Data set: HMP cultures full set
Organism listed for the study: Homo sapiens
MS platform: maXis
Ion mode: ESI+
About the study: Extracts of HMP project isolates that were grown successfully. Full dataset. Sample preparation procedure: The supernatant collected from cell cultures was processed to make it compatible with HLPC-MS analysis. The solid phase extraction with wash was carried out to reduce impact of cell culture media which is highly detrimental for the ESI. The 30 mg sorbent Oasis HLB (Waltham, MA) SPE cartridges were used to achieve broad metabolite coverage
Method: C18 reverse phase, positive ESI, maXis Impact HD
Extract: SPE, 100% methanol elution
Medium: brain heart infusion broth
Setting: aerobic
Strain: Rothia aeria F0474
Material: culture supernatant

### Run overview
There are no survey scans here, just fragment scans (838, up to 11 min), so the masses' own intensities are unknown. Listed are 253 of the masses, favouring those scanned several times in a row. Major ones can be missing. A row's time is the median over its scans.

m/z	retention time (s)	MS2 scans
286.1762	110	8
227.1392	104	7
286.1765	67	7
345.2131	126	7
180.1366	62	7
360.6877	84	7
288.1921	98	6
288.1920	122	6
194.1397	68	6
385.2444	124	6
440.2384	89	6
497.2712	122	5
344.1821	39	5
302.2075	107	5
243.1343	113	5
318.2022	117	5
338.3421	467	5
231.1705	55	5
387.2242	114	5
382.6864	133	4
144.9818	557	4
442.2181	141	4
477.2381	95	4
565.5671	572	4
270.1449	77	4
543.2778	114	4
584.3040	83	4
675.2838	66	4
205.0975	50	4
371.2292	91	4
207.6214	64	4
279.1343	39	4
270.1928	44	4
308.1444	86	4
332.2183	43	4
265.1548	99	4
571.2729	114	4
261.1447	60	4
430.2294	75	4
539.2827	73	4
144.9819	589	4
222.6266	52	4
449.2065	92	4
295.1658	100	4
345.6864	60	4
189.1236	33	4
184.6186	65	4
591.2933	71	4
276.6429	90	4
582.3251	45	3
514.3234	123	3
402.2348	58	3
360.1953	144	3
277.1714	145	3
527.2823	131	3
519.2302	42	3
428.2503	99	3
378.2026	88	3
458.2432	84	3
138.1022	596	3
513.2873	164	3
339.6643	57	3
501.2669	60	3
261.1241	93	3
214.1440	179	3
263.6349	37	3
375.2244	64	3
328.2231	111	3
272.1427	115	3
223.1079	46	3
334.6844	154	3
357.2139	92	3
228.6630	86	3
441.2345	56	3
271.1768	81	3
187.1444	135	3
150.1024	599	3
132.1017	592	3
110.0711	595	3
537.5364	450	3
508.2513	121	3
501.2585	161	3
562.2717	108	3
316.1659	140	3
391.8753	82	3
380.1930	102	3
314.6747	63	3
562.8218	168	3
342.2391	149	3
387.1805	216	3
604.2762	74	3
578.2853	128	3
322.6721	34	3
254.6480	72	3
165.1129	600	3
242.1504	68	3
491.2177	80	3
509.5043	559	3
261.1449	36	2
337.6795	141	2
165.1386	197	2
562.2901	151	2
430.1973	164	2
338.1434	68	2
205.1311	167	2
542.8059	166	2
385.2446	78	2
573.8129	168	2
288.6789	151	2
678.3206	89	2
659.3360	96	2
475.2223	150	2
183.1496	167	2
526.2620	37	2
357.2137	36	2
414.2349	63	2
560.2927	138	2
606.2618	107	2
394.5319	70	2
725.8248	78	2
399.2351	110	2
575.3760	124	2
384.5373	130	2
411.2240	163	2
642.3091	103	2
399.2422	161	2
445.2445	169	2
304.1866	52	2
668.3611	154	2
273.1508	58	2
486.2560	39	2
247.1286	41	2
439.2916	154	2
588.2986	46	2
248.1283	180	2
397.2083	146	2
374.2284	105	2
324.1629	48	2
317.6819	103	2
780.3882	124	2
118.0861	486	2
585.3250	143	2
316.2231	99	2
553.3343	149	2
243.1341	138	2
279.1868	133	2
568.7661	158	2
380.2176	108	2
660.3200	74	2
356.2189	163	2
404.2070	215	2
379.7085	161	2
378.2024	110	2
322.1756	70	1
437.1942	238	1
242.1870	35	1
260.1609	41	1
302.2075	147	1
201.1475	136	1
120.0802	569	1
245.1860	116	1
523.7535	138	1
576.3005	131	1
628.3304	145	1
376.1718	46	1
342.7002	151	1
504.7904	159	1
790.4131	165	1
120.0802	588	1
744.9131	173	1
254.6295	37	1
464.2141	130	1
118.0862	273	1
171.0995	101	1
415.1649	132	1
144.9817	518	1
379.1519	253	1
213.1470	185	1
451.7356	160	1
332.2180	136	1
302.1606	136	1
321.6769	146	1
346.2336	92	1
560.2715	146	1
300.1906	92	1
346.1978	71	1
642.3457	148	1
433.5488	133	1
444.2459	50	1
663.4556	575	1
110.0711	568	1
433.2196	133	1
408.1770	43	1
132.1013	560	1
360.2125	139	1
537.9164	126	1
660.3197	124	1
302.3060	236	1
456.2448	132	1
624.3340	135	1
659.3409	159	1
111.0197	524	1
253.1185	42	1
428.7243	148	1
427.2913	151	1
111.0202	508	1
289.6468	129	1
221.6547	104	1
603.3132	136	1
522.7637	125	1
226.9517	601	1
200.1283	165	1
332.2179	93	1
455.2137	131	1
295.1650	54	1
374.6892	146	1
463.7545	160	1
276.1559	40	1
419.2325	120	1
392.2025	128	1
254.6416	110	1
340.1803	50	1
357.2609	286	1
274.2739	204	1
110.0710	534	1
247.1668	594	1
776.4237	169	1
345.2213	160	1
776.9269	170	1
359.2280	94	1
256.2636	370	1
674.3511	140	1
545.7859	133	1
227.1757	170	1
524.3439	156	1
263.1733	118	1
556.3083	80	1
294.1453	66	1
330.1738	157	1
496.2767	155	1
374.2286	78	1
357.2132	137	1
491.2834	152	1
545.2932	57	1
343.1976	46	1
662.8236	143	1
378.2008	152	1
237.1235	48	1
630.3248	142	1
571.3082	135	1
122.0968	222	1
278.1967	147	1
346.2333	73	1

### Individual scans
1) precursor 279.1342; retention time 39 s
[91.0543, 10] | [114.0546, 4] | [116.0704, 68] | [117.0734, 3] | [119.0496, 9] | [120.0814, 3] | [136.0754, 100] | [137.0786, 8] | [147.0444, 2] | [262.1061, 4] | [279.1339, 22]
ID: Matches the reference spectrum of tyrosyl-proline. Formula C14H18N2O4, ion [M+H]+, structure NC(Cc1ccc(O)cc1)C(=O)N1CCCC1C(=O)O.
Peak assignments: 91.0543 C7H7+ benzyl/tropylium | 114.0546 C5H8NO2+ | 116.0704 C5H10NO2+ | 119.0496 C8H7O+ | 120.0814 C8H10N+ phenylalanine immonium | 136.0754 C8H10NO+ tyrosine immonium | 147.0444 C9H7O2+ | 262.1061 C14H16NO4+ loss of NH3 | 279.1339 C14H19N2O4+ precursor

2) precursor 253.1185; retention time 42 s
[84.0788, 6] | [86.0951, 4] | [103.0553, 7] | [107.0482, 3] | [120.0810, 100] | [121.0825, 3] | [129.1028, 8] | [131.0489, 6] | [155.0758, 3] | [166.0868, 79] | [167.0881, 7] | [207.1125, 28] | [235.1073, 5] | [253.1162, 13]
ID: Tentative: Ser-phe (C12H16N2O4, [M+H]+), NC(CO)C(=O)NC(Cc1ccccc1)C(=O)O, or a close isomer.
Peak assignments: 120.0810 C8H10N+ | 129.1028 C6H13N2O+ | 131.0489 C9H7O+ | 166.0868 C9H12NO2+ loss of C3H5NO2 | 207.1125 C11H15N2O2+ loss of CH2O2 | 235.1073 C12H15N2O3+ loss of H2O | 253.1162 C12H17N2O4+ precursor

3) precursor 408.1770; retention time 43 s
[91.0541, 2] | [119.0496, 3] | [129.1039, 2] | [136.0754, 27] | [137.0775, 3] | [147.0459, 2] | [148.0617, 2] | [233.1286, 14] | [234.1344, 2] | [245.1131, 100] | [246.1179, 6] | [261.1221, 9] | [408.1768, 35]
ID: [M+H]+ of C19H25N3O7; probably Tyr-Pro-Glu, NC(Cc1ccc(O)cc1)C(=O)N1CCCC1C(=O)NC(CCC(=O)O)C(=O)O or a near isomer.
Peak assignments: 136.0754 C8H10NO+ | 233.1286 C13H17N2O2+ | 245.1131 C10H17N2O5+ | 261.1221 C14H17N2O3+ | 408.1768 C19H26N3O7+ precursor

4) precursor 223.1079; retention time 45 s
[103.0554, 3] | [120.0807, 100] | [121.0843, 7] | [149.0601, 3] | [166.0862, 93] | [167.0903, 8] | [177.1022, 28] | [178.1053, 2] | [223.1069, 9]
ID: C11H14N2O3, seen as [M+H]+. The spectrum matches Glycyl-L-phenylalanine, NCC(=O)NC(Cc1ccccc1)C(=O)O (MSI level 2).
Peak assignments: 120.0807 C8H10N+ phenylalanine immonium | 149.0601 C9H9O2+ loss of C2H6N2O | 166.0862 C9H12NO2+ loss of C2H3NO | 177.1022 C10H13N2O+ loss of CH2O2 | 223.1069 C11H15N2O3+ precursor

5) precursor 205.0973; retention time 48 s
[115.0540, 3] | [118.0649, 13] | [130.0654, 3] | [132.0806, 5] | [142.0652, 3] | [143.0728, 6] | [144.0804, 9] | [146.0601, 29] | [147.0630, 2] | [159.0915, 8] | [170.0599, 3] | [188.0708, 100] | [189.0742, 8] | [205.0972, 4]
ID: [M+H]+, C11H12N2O2, NC(Cc1c[nH]c2ccccc12)C(=O)O, Tryptophan [level 2] Ambiguous: O=C(O)CNCc1c[nH]c2ccccc12 fits too.
Peak assignments: 115.0540 C9H7+ loss of C2H6N2O2 | 118.0649 C8H8N+ loss of C3H5NO2 | 130.0654 C9H8N+ loss of C2H5NO2 | 132.0806 C9H10N+ loss of C2H3NO2 | 142.0652 C10H8N+ loss of CH5NO2 | 144.0804 C10H10N+ loss of CH3NO2 | 146.0601 C9H8NO+ loss of C2H5NO | 159.0915 C10H11N2+ loss of CH2O2 | 170.0599 C11H8NO+ loss of H2O + NH3 | 188.0708 C11H10NO2+ loss of NH3 | 205.0972 C11H13N2O2+ precursor

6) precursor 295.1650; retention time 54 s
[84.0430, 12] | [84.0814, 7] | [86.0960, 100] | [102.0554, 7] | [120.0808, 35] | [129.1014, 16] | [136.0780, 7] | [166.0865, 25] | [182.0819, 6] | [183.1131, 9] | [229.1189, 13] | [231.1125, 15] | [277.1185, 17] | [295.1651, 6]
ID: [M+H]+ of C15H22N2O4; a weak lead is H-Leu-Tyr-OH, CC(C)CC(N)C(=O)NC(Cc1ccc(O)cc1)C(=O)O or something close to it.
Peak assignments: 84.0814 C5H10N+ | 86.0960 C5H12N+ | 102.0554 C4H8NO2+ | 120.0808 C8H10N+ | 129.1014 C6H13N2O+ | 166.0865 C9H12NO2+ | 182.0819 C9H12NO3+ | 183.1131 C9H15N2O2+ | 229.1189 C10H17N2O4+ loss of C5H6 | 231.1125 C13H15N2O2+

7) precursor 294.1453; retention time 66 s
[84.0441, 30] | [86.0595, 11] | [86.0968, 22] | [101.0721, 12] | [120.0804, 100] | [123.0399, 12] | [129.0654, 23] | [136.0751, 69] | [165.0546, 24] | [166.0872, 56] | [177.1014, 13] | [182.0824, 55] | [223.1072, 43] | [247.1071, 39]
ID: [M+H]+ of C14H19N3O4; a weak lead is Ala-Gly-Phe, CC(N)C(=O)NCC(=O)NC(Cc1ccccc1)C(=O)O or something close to it.
Ranked candidates for C14H19N3O4 [M+H]+: Ala-Gly-Phe, CC(N)C(=O)NCC(=O)NC(Cc1ccccc1)C(=O)O: 36% | something else: 64%
Peak assignments: 84.0441 C4H6NO+ | 86.0595 C4H8NO+ | 86.0968 C5H12N+ | 101.0721 C4H9N2O+ | 120.0804 C8H10N+ | 123.0399 C2H7N2O4+ | 129.0654 C5H9N2O2+ | 136.0751 C8H10NO+ | 165.0546 C9H9O3+ | 166.0872 C9H12NO2+ | 177.1014 C10H13N2O+ | 182.0824 C9H12NO3+ | 223.1072 C11H15N2O3+ loss of C3H5NO | 247.1071 C13H15N2O3+ loss of CH5NO

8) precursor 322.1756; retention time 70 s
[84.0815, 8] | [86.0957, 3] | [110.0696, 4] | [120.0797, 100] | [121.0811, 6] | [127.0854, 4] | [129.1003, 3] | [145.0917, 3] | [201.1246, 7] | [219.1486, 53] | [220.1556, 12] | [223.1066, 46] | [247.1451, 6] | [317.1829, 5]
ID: [M+H]+ of C16H23N3O4; probably Val-Phe-Gly, CC(C)C(N)C(=O)NC(Cc1ccccc1)C(=O)NCC(=O)O or a near isomer.
Peak assignments: 84.0815 C5H10N+ | 120.0797 C8H10N+ | 201.1246 C9H17N2O3+ | 219.1486 C13H19N2O+ | 223.1066 C11H15N2O3+ loss of C5H9NO | 247.1451 C14H19N2O2+ loss of C2H5NO2

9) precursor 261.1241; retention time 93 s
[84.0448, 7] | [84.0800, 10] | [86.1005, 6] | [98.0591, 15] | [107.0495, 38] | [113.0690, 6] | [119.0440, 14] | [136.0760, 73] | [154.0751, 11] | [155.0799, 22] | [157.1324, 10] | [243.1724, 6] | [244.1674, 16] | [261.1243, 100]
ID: [M+H]+ of C14H16N2O3; probably cyclo(tyrosyl-prolyl), O=C1NC(Cc2ccc(O)cc2)C(=O)N2CCCC12 or a near isomer. Likely class: Carboxylic acids and derivatives. A better scan would help confirm this.
Peak assignments: 84.0448 C4H6NO+ | 84.0800 C5H10N+ | 98.0591 C5H8NO+ | 107.0495 C7H7O+ | 119.0440 C3H7N2O3+ | 136.0760 C8H10NO+ | 261.1243 C14H17N2O3+ precursor

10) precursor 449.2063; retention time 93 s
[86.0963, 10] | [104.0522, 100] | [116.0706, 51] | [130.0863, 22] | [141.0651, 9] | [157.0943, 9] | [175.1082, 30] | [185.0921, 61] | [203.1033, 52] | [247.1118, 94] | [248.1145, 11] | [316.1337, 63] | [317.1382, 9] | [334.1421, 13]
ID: [M+H]+ of C18H32N4O7S; probably CSCCC(NC(=O)C(NC(=O)C(N)C(C)O)C(C)O)C(=O)N1CCCC1C(=O)O or a near isomer.
Peak assignments: 86.0963 C5H12N+ | 104.0522 C4H10NS+ | 116.0706 C5H10NO2+ | 130.0863 C6H12NO2+ | 141.0651 C6H9N2O2+ | 175.1082 C7H15N2O3+ | 185.0921 C8H13N2O3+ | 203.1033 C8H15N2O4+ | 247.1118 C10H19N2O3S+

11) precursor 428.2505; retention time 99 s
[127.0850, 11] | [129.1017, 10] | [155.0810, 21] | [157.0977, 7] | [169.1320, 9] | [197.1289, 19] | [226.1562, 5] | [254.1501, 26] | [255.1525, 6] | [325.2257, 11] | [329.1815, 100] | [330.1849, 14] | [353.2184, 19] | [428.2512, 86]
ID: [M+H]+ of C19H33N5O6; probably CC(C)C(N)C(=O)N1CCCC1C(=O)NCC(=O)NC(C(=O)NCC(=O)O)C(C)C or a near isomer.
Peak assignments: 129.1017 C6H13N2O+ | 155.0810 C7H11N2O2+ | 157.0977 C7H13N2O2+ | 197.1289 C10H17N2O2+ | 254.1501 C12H20N3O3+ | 329.1815 C14H25N4O5+ loss of C5H9NO | 353.2184 C17H29N4O4+ loss of C2H5NO2 | 428.2512 C19H34N5O6+ precursor

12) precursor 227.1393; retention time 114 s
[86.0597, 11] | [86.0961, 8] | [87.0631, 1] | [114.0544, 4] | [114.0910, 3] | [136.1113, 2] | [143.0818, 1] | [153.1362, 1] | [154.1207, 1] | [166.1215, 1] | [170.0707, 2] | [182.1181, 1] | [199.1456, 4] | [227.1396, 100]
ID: Neutral formula C11H18N2O3 ([M+H]+); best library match cyclo(L-Leu-L-4-Hyp), SMILES CC(C)CC1NC(=O)C2CC(O)CN2C1=O. Regioisomers cannot be ruled out by MS2.
Peak assignments: 86.0597 C4H8NO+ | 86.0961 C5H12N+ | 114.0544 C5H8NO2+ | 114.0910 C6H12NO+ | 136.1113 C9H14N+ loss of C2H5NO3 | 143.0818 C6H11N2O2+ loss of C5H8O | 182.1181 C10H16NO2+ loss of CH3NO | 227.1396 C11H19N2O3+ precursor

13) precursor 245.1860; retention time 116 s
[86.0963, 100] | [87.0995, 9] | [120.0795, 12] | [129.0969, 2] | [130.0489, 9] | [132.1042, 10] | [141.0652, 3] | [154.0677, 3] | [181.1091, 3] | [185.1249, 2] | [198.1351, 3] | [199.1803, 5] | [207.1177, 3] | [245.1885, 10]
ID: Level 3: C12H24N2O3 | [M+H]+ | Leucylleucine or isomer | CC(C)CC(N)C(=O)NC(CC(C)C)C(=O)O The isomer H-Leu-Ile-OH (CCC(C)C(NC(=O)C(N)CC(C)C)C(=O)O) fits about as well.
Peak assignments: 86.0963 C5H12N+ | 120.0795 C8H10N+ | 199.1803 C11H23N2O+ loss of CH2O2 | 245.1885 C12H25N2O3+ precursor

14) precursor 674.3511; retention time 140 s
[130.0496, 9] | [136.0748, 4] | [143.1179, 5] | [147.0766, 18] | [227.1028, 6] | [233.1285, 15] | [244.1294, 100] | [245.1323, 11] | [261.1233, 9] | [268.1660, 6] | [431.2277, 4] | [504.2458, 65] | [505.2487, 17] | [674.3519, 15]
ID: [M+H]+ of C32H47N7O9; a weak lead is CC(N)C(=O)NC(C(=O)N1CCCC1C(=O)NC(Cc1ccc(O)cc1)C(=O)N1CCCC1C(=O)NC(CCC(N)=O)C(=O)O)C(C)C or something close to it.
Peak assignments: 130.0496 C5H8NO3+ | 136.0748 C8H10NO+ | 143.1179 C7H15N2O+ | 147.0766 C5H11N2O3+ | 233.1285 C13H17N2O2+ | 261.1233 C14H17N2O3+ | 268.1660 C13H22N3O3+ | 674.3519 C32H48N7O9+ precursor

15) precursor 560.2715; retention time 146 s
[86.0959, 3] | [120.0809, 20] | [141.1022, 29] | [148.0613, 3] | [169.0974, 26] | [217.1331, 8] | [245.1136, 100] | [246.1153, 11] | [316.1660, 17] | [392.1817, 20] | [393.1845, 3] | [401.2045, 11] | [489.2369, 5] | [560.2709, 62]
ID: [M+H]+ of C27H37N5O8; probably CC(N)C(=O)N1CCCC1C(=O)NC(Cc1ccccc1)C(=O)N1CCCC1C(=O)NC(CCC(=O)O)C(=O)O or a near isomer. Likely class: Polypeptides.
Peak assignments: 120.0809 C8H10N+ | 141.1022 C7H13N2O+ | 169.0974 C8H13N2O2+ | 217.1331 C13H17N2O+ | 245.1136 C10H17N2O5+ | 316.1660 C17H22N3O3+ | 392.1817 C19H26N3O6+ | 560.2709 C27H38N5O8+ precursor

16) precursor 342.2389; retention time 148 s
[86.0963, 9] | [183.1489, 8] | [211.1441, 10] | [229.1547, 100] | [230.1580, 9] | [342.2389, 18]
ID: [M+H]+ of diprotin A (C17H31N3O4); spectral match. CCC(C)C(N)C(=O)N1CCCC1C(=O)NC(C(=O)O)C(C)CC A positional isomer or stereoisomer could give the same spectrum.
Peak assignments: 86.0963 C5H12N+ | 183.1489 C10H19N2O+ | 211.1441 C11H19N2O2+ | 229.1547 C11H21N2O3+ | 342.2389 C17H32N3O4+ precursor

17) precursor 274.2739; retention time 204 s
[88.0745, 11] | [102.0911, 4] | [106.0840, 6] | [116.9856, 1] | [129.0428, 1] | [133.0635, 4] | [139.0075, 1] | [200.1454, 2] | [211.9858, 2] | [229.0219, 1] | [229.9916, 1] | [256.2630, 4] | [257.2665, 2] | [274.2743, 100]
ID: [M+H]+ of C16H35NO2; a weak lead is Lauryldiethanolamine, CCCCCCCCCCCCN(CCO)CCO or something close to it.

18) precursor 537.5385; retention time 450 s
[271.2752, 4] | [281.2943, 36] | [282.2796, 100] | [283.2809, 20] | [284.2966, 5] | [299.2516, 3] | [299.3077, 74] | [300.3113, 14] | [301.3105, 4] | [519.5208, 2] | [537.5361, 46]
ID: [M+H]+ of C34H68N2O2; a weak lead is N-[2-(hexadecanoylamino)ethyl]hexadecanamide, CCCCCCCCCCCCCCCC(=O)NCCNC(=O)CCCCCCCCCCCCCCC or something close to it. Likely class: Fatty Acyls.
Peak assignments: 281.2943 C18H37N2+ | 282.2796 C18H36NO+ | 284.2966 C18H38NO+ | 299.3077 C18H39N2O+ | 537.5361 C34H69N2O2+ precursor

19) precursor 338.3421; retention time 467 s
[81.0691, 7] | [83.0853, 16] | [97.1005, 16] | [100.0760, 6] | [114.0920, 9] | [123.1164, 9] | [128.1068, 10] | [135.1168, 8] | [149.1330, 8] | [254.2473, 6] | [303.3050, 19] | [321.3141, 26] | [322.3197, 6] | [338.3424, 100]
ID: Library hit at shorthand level: FA 22:1 amide | C22H43NO | [M+H]+.
Peak assignments: 81.0691 C6H9+ | 83.0853 C6H11+ | 97.1005 C7H13+ | 100.0760 C5H10NO+ | 114.0920 C6H12NO+ | 123.1164 C9H15+ | 128.1068 C7H14NO+ | 135.1168 C10H15+ | 149.1330 C11H17+ | 254.2473 C16H32NO+ loss of C6H12 | 303.3050 C22H39+ loss of H2O + NH3 | 321.3141 C22H41O+ loss of NH3 | 338.3424 C22H44NO+ precursor

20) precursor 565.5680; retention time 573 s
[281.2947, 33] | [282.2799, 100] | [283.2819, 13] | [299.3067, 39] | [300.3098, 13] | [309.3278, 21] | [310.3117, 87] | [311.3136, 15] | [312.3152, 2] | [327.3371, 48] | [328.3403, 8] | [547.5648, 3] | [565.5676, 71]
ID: [M+H]+ of C36H72N2O2; probably N-[2-(hexadecanoylamino)ethyl]octadecanamide, CCCCCCCCCCCCCCCCCC(=O)NCCNC(=O)CCCCCCCCCCCCCCC or a near isomer. Likely class: Fatty Acyls.
Peak assignments: 281.2947 C18H37N2+ | 282.2799 C18H36NO+ | 299.3067 C18H39N2O+ | 309.3278 C20H41N2+ | 310.3117 C20H40NO+ | 327.3371 C20H43N2O+ | 565.5676 C36H73N2O2+ precursor

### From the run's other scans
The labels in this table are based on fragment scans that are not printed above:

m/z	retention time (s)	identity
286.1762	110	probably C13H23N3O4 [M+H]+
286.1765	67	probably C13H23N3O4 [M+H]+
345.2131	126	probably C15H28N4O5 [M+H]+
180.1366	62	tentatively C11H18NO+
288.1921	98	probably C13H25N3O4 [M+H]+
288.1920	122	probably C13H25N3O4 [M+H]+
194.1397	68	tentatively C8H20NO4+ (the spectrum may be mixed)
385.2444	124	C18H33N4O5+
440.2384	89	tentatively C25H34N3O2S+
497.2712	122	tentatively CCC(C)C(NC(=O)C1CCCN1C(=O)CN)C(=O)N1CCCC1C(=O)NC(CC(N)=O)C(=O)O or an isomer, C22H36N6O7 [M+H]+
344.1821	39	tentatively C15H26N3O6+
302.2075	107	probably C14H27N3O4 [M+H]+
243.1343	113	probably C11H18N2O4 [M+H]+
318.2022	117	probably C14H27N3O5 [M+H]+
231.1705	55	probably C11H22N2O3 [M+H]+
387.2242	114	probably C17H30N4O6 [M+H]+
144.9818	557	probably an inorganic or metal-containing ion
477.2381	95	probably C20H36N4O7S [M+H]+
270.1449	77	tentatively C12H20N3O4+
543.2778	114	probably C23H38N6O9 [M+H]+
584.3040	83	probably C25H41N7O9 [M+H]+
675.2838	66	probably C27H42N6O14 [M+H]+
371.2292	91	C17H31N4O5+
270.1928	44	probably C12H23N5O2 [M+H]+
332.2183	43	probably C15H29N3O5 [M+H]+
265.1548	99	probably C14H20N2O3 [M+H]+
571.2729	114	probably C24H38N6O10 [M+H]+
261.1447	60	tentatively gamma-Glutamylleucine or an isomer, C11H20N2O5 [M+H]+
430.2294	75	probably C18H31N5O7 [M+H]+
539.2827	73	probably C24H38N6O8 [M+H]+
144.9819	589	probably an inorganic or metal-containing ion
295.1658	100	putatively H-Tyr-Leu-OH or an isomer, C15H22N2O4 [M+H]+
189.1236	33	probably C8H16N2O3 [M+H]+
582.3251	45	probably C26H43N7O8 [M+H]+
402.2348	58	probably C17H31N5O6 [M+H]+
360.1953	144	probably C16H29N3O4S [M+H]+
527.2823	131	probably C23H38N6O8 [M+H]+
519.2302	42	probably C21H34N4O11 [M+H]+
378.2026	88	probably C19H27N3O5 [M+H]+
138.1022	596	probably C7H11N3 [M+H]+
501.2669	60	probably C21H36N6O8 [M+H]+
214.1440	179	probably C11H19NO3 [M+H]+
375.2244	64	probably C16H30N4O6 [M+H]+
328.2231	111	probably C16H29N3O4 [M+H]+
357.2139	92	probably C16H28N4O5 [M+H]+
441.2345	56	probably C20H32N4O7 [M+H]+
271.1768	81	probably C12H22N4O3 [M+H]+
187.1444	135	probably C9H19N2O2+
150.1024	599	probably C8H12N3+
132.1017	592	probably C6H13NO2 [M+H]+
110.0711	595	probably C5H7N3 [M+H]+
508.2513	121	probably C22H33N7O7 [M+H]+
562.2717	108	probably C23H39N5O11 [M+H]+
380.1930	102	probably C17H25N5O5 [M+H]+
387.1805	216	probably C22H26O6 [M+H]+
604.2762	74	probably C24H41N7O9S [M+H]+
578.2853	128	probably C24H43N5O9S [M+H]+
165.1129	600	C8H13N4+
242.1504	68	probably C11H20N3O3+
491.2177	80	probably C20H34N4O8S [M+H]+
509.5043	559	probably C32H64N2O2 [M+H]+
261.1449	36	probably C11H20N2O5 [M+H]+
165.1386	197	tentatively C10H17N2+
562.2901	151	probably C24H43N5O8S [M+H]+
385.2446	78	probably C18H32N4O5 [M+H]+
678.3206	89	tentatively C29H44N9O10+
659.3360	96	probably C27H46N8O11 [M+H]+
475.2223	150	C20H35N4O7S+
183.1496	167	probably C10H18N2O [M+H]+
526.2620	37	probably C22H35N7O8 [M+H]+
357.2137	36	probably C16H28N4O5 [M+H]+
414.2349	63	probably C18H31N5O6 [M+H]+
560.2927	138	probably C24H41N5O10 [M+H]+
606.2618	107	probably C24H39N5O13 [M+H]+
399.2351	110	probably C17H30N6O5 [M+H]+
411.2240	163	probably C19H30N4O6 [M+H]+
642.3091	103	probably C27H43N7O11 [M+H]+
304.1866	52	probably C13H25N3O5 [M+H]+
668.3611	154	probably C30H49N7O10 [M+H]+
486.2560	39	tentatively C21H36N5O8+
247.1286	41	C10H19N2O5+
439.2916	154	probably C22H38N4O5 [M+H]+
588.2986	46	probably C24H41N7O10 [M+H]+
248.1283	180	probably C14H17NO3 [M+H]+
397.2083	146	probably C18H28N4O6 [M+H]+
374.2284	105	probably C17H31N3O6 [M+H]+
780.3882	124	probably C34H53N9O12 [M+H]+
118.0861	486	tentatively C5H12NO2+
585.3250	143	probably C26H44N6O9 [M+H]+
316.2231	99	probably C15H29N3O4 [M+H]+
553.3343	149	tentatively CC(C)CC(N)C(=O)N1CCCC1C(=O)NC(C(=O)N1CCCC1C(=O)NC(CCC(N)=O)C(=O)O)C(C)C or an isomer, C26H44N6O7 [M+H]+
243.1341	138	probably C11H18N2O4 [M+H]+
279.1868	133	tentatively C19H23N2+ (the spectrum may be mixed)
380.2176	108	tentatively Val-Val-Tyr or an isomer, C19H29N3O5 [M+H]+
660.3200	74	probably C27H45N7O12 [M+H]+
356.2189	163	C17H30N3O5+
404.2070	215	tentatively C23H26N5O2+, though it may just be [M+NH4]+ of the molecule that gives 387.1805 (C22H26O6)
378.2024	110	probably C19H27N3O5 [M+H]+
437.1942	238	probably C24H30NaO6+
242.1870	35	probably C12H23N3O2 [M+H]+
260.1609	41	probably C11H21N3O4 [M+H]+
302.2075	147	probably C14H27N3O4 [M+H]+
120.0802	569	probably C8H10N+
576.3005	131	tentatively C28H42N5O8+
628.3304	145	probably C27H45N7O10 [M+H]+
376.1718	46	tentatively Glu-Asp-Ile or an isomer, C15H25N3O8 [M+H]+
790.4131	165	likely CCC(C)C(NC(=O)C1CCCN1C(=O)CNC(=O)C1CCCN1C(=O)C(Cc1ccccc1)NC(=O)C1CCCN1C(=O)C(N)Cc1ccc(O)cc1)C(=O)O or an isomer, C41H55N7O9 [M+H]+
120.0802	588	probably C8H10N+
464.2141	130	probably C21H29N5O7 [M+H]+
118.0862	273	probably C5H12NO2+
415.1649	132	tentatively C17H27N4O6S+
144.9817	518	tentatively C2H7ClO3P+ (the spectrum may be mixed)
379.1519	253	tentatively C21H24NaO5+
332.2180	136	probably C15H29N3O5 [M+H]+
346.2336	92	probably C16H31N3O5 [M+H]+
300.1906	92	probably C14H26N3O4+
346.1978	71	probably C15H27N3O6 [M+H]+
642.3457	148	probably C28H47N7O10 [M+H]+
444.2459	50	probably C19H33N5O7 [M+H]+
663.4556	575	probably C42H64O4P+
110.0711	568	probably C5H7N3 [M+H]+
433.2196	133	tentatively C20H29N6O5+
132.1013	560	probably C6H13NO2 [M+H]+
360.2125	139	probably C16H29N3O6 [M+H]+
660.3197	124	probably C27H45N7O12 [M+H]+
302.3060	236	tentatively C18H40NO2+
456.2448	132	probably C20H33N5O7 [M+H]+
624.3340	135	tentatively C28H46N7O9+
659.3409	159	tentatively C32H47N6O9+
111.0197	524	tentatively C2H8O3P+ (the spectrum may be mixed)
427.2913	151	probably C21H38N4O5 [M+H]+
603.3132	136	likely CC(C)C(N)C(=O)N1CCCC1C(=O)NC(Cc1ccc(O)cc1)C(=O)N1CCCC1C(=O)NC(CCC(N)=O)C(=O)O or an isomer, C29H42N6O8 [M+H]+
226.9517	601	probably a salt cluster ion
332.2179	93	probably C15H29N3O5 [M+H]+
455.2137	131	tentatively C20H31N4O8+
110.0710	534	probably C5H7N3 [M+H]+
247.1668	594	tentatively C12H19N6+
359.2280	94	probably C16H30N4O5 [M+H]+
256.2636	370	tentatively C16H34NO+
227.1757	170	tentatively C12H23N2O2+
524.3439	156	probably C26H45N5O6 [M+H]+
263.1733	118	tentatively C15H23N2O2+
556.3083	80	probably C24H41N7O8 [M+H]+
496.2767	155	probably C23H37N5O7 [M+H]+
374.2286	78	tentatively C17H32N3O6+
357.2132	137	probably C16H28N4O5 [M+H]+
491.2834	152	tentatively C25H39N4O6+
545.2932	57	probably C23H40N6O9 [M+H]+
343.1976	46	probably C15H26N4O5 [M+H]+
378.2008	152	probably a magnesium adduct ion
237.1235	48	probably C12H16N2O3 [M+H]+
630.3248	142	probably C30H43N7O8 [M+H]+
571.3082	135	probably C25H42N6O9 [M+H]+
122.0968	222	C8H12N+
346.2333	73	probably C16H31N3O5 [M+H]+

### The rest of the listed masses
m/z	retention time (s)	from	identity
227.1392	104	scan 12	putatively cyclo(L-Leu-L-4-Hyp) or an isomer, C11H18N2O3 [M+H]+
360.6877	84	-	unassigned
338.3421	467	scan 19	putatively FA 22:1 amide, C22H43NO [M+H]+, usually a lab contaminant
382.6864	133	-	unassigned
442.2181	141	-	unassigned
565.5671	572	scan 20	likely N-[2-(hexadecanoylamino)ethyl]octadecanamide or an isomer, C36H72N2O2 [M+H]+, usually a lab contaminant
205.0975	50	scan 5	putatively Tryptophan or an isomer, C11H12N2O2 [M+H]+
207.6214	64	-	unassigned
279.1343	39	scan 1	putatively tyrosyl-proline, C14H18N2O4 [M+H]+
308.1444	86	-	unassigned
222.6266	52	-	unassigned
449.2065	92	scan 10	likely CSCCC(NC(=O)C(NC(=O)C(N)C(C)O)C(C)O)C(=O)N1CCCC1C(=O)O or an isomer, C18H32N4O7S [M+H]+
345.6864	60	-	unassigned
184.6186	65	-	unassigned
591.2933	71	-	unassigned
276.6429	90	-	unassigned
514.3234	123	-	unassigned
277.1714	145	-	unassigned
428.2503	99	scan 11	likely CC(C)C(N)C(=O)N1CCCC1C(=O)NCC(=O)NC(C(=O)NCC(=O)O)C(C)C or an isomer, C19H33N5O6 [M+H]+
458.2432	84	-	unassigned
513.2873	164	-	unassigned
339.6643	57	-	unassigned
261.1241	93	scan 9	likely cyclo(tyrosyl-prolyl) or an isomer, C14H16N2O3 [M+H]+
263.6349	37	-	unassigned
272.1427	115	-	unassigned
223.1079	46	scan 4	putatively Glycyl-L-phenylalanine, C11H14N2O3 [M+H]+
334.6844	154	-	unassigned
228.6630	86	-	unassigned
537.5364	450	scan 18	tentatively N-[2-(hexadecanoylamino)ethyl]hexadecanamide or an isomer, C34H68N2O2 [M+H]+, usually a lab contaminant
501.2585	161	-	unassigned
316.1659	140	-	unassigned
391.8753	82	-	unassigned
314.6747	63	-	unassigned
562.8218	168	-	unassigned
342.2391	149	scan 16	putatively diprotin A or an isomer, C17H31N3O4 [M+H]+
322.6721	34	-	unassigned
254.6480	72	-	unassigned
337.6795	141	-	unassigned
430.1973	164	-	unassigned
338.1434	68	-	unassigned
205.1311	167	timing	probably [M+Na]+ of the molecule that gives 183.1496 (C10H18N2O)
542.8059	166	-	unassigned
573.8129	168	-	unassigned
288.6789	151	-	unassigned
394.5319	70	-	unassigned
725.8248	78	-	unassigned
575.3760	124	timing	probably [2M+H]+ of the molecule that gives 288.1920 (C13H25N3O4)
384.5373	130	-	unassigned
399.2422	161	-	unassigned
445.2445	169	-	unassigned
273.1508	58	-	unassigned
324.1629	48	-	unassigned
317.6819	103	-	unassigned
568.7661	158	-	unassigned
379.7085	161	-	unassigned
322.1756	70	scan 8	likely Val-Phe-Gly or an isomer, C16H23N3O4 [M+H]+
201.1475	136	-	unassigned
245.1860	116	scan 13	tentatively Leucylleucine or an isomer, C12H24N2O3 [M+H]+
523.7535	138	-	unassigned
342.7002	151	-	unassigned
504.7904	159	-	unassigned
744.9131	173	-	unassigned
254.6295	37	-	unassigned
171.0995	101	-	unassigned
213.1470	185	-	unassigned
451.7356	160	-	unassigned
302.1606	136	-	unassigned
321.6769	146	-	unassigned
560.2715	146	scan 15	likely CC(N)C(=O)N1CCCC1C(=O)NC(Cc1ccccc1)C(=O)N1CCCC1C(=O)NC(CCC(=O)O)C(=O)O or an isomer, C27H37N5O8 [M+H]+
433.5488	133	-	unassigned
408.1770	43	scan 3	likely Tyr-Pro-Glu or an isomer, C19H25N3O7 [M+H]+
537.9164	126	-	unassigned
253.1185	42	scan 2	tentatively Ser-phe or an isomer, C12H16N2O4 [M+H]+
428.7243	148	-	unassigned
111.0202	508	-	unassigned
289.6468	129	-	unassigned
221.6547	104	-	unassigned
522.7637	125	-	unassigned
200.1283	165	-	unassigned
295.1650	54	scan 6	tentatively H-Leu-Tyr-OH or an isomer, C15H22N2O4 [M+H]+
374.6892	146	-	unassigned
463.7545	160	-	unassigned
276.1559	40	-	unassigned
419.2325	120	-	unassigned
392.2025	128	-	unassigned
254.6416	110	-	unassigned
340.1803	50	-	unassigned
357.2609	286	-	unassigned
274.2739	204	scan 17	tentatively Lauryldiethanolamine or an isomer, C16H35NO2 [M+H]+, usually a lab contaminant
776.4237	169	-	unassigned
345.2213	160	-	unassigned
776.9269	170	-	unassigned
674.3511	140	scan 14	tentatively CC(N)C(=O)NC(C(=O)N1CCCC1C(=O)NC(Cc1ccc(O)cc1)C(=O)N1CCCC1C(=O)NC(CCC(N)=O)C(=O)O)C(C)C or an isomer, C32H47N7O9 [M+H]+
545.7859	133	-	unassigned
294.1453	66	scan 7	tentatively Ala-Gly-Phe or an isomer, C14H19N3O4 [M+H]+
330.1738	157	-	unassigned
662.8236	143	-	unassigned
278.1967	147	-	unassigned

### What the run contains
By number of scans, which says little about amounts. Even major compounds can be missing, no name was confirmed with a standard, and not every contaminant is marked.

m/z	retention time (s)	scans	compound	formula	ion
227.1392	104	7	putatively cyclo(L-Leu-L-4-Hyp) or an isomer	C11H18N2O3	[M+H]+
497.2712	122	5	tentatively CCC(C)C(NC(=O)C1CCCN1C(=O)CN)C(=O)N1CCCC1C(=O)NC(CC(N)=O)C(=O)O or an isomer	C22H36N6O7	[M+H]+
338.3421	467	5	putatively FA 22:1 amide, usually a lab contaminant	C22H43NO	[M+H]+
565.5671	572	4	likely N-[2-(hexadecanoylamino)ethyl]octadecanamide or an isomer, usually a lab contaminant	C36H72N2O2	[M+H]+
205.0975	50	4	putatively Tryptophan or an isomer	C11H12N2O2	[M+H]+
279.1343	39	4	putatively tyrosyl-proline	C14H18N2O4	[M+H]+
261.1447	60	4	tentatively gamma-Glutamylleucine or an isomer	C11H20N2O5	[M+H]+
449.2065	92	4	likely CSCCC(NC(=O)C(NC(=O)C(N)C(C)O)C(C)O)C(=O)N1CCCC1C(=O)O or an isomer	C18H32N4O7S	[M+H]+
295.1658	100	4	putatively H-Tyr-Leu-OH or an isomer	C15H22N2O4	[M+H]+
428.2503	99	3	likely CC(C)C(N)C(=O)N1CCCC1C(=O)NCC(=O)NC(C(=O)NCC(=O)O)C(C)C or an isomer	C19H33N5O6	[M+H]+
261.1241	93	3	likely cyclo(tyrosyl-prolyl) or an isomer	C14H16N2O3	[M+H]+
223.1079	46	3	putatively Glycyl-L-phenylalanine	C11H14N2O3	[M+H]+
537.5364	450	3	tentatively N-[2-(hexadecanoylamino)ethyl]hexadecanamide or an isomer, usually a lab contaminant	C34H68N2O2	[M+H]+
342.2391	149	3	putatively diprotin A or an isomer	C17H31N3O4	[M+H]+
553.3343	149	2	tentatively CC(C)CC(N)C(=O)N1CCCC1C(=O)NC(C(=O)N1CCCC1C(=O)NC(CCC(N)=O)C(=O)O)C(C)C or an isomer	C26H44N6O7	[M+H]+
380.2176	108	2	tentatively Val-Val-Tyr or an isomer	C19H29N3O5	[M+H]+
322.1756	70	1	likely Val-Phe-Gly or an isomer	C16H23N3O4	[M+H]+
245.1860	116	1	tentatively Leucylleucine or an isomer	C12H24N2O3	[M+H]+
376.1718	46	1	tentatively Glu-Asp-Ile or an isomer	C15H25N3O8	[M+H]+
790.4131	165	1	likely CCC(C)C(NC(=O)C1CCCN1C(=O)CNC(=O)C1CCCN1C(=O)C(Cc1ccccc1)NC(=O)C1CCCN1C(=O)C(N)Cc1ccc(O)cc1)C(=O)O or an isomer	C41H55N7O9	[M+H]+
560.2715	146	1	likely CC(N)C(=O)N1CCCC1C(=O)NC(Cc1ccccc1)C(=O)N1CCCC1C(=O)NC(CCC(=O)O)C(=O)O or an isomer	C27H37N5O8	[M+H]+
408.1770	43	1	likely Tyr-Pro-Glu or an isomer	C19H25N3O7	[M+H]+
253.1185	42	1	tentatively Ser-phe or an isomer	C12H16N2O4	[M+H]+
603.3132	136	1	likely CC(C)C(N)C(=O)N1CCCC1C(=O)NC(Cc1ccc(O)cc1)C(=O)N1CCCC1C(=O)NC(CCC(N)=O)C(=O)O or an isomer	C29H42N6O8	[M+H]+
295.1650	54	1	tentatively H-Leu-Tyr-OH or an isomer	C15H22N2O4	[M+H]+
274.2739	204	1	tentatively Lauryldiethanolamine or an isomer, usually a lab contaminant	C16H35NO2	[M+H]+
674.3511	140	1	tentatively CC(N)C(=O)NC(C(=O)N1CCCC1C(=O)NC(Cc1ccc(O)cc1)C(=O)N1CCCC1C(=O)NC(CCC(N)=O)C(=O)O)C(C)C or an isomer	C32H47N7O9	[M+H]+
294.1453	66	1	tentatively Ala-Gly-Phe or an isomer	C14H19N3O4	[M+H]+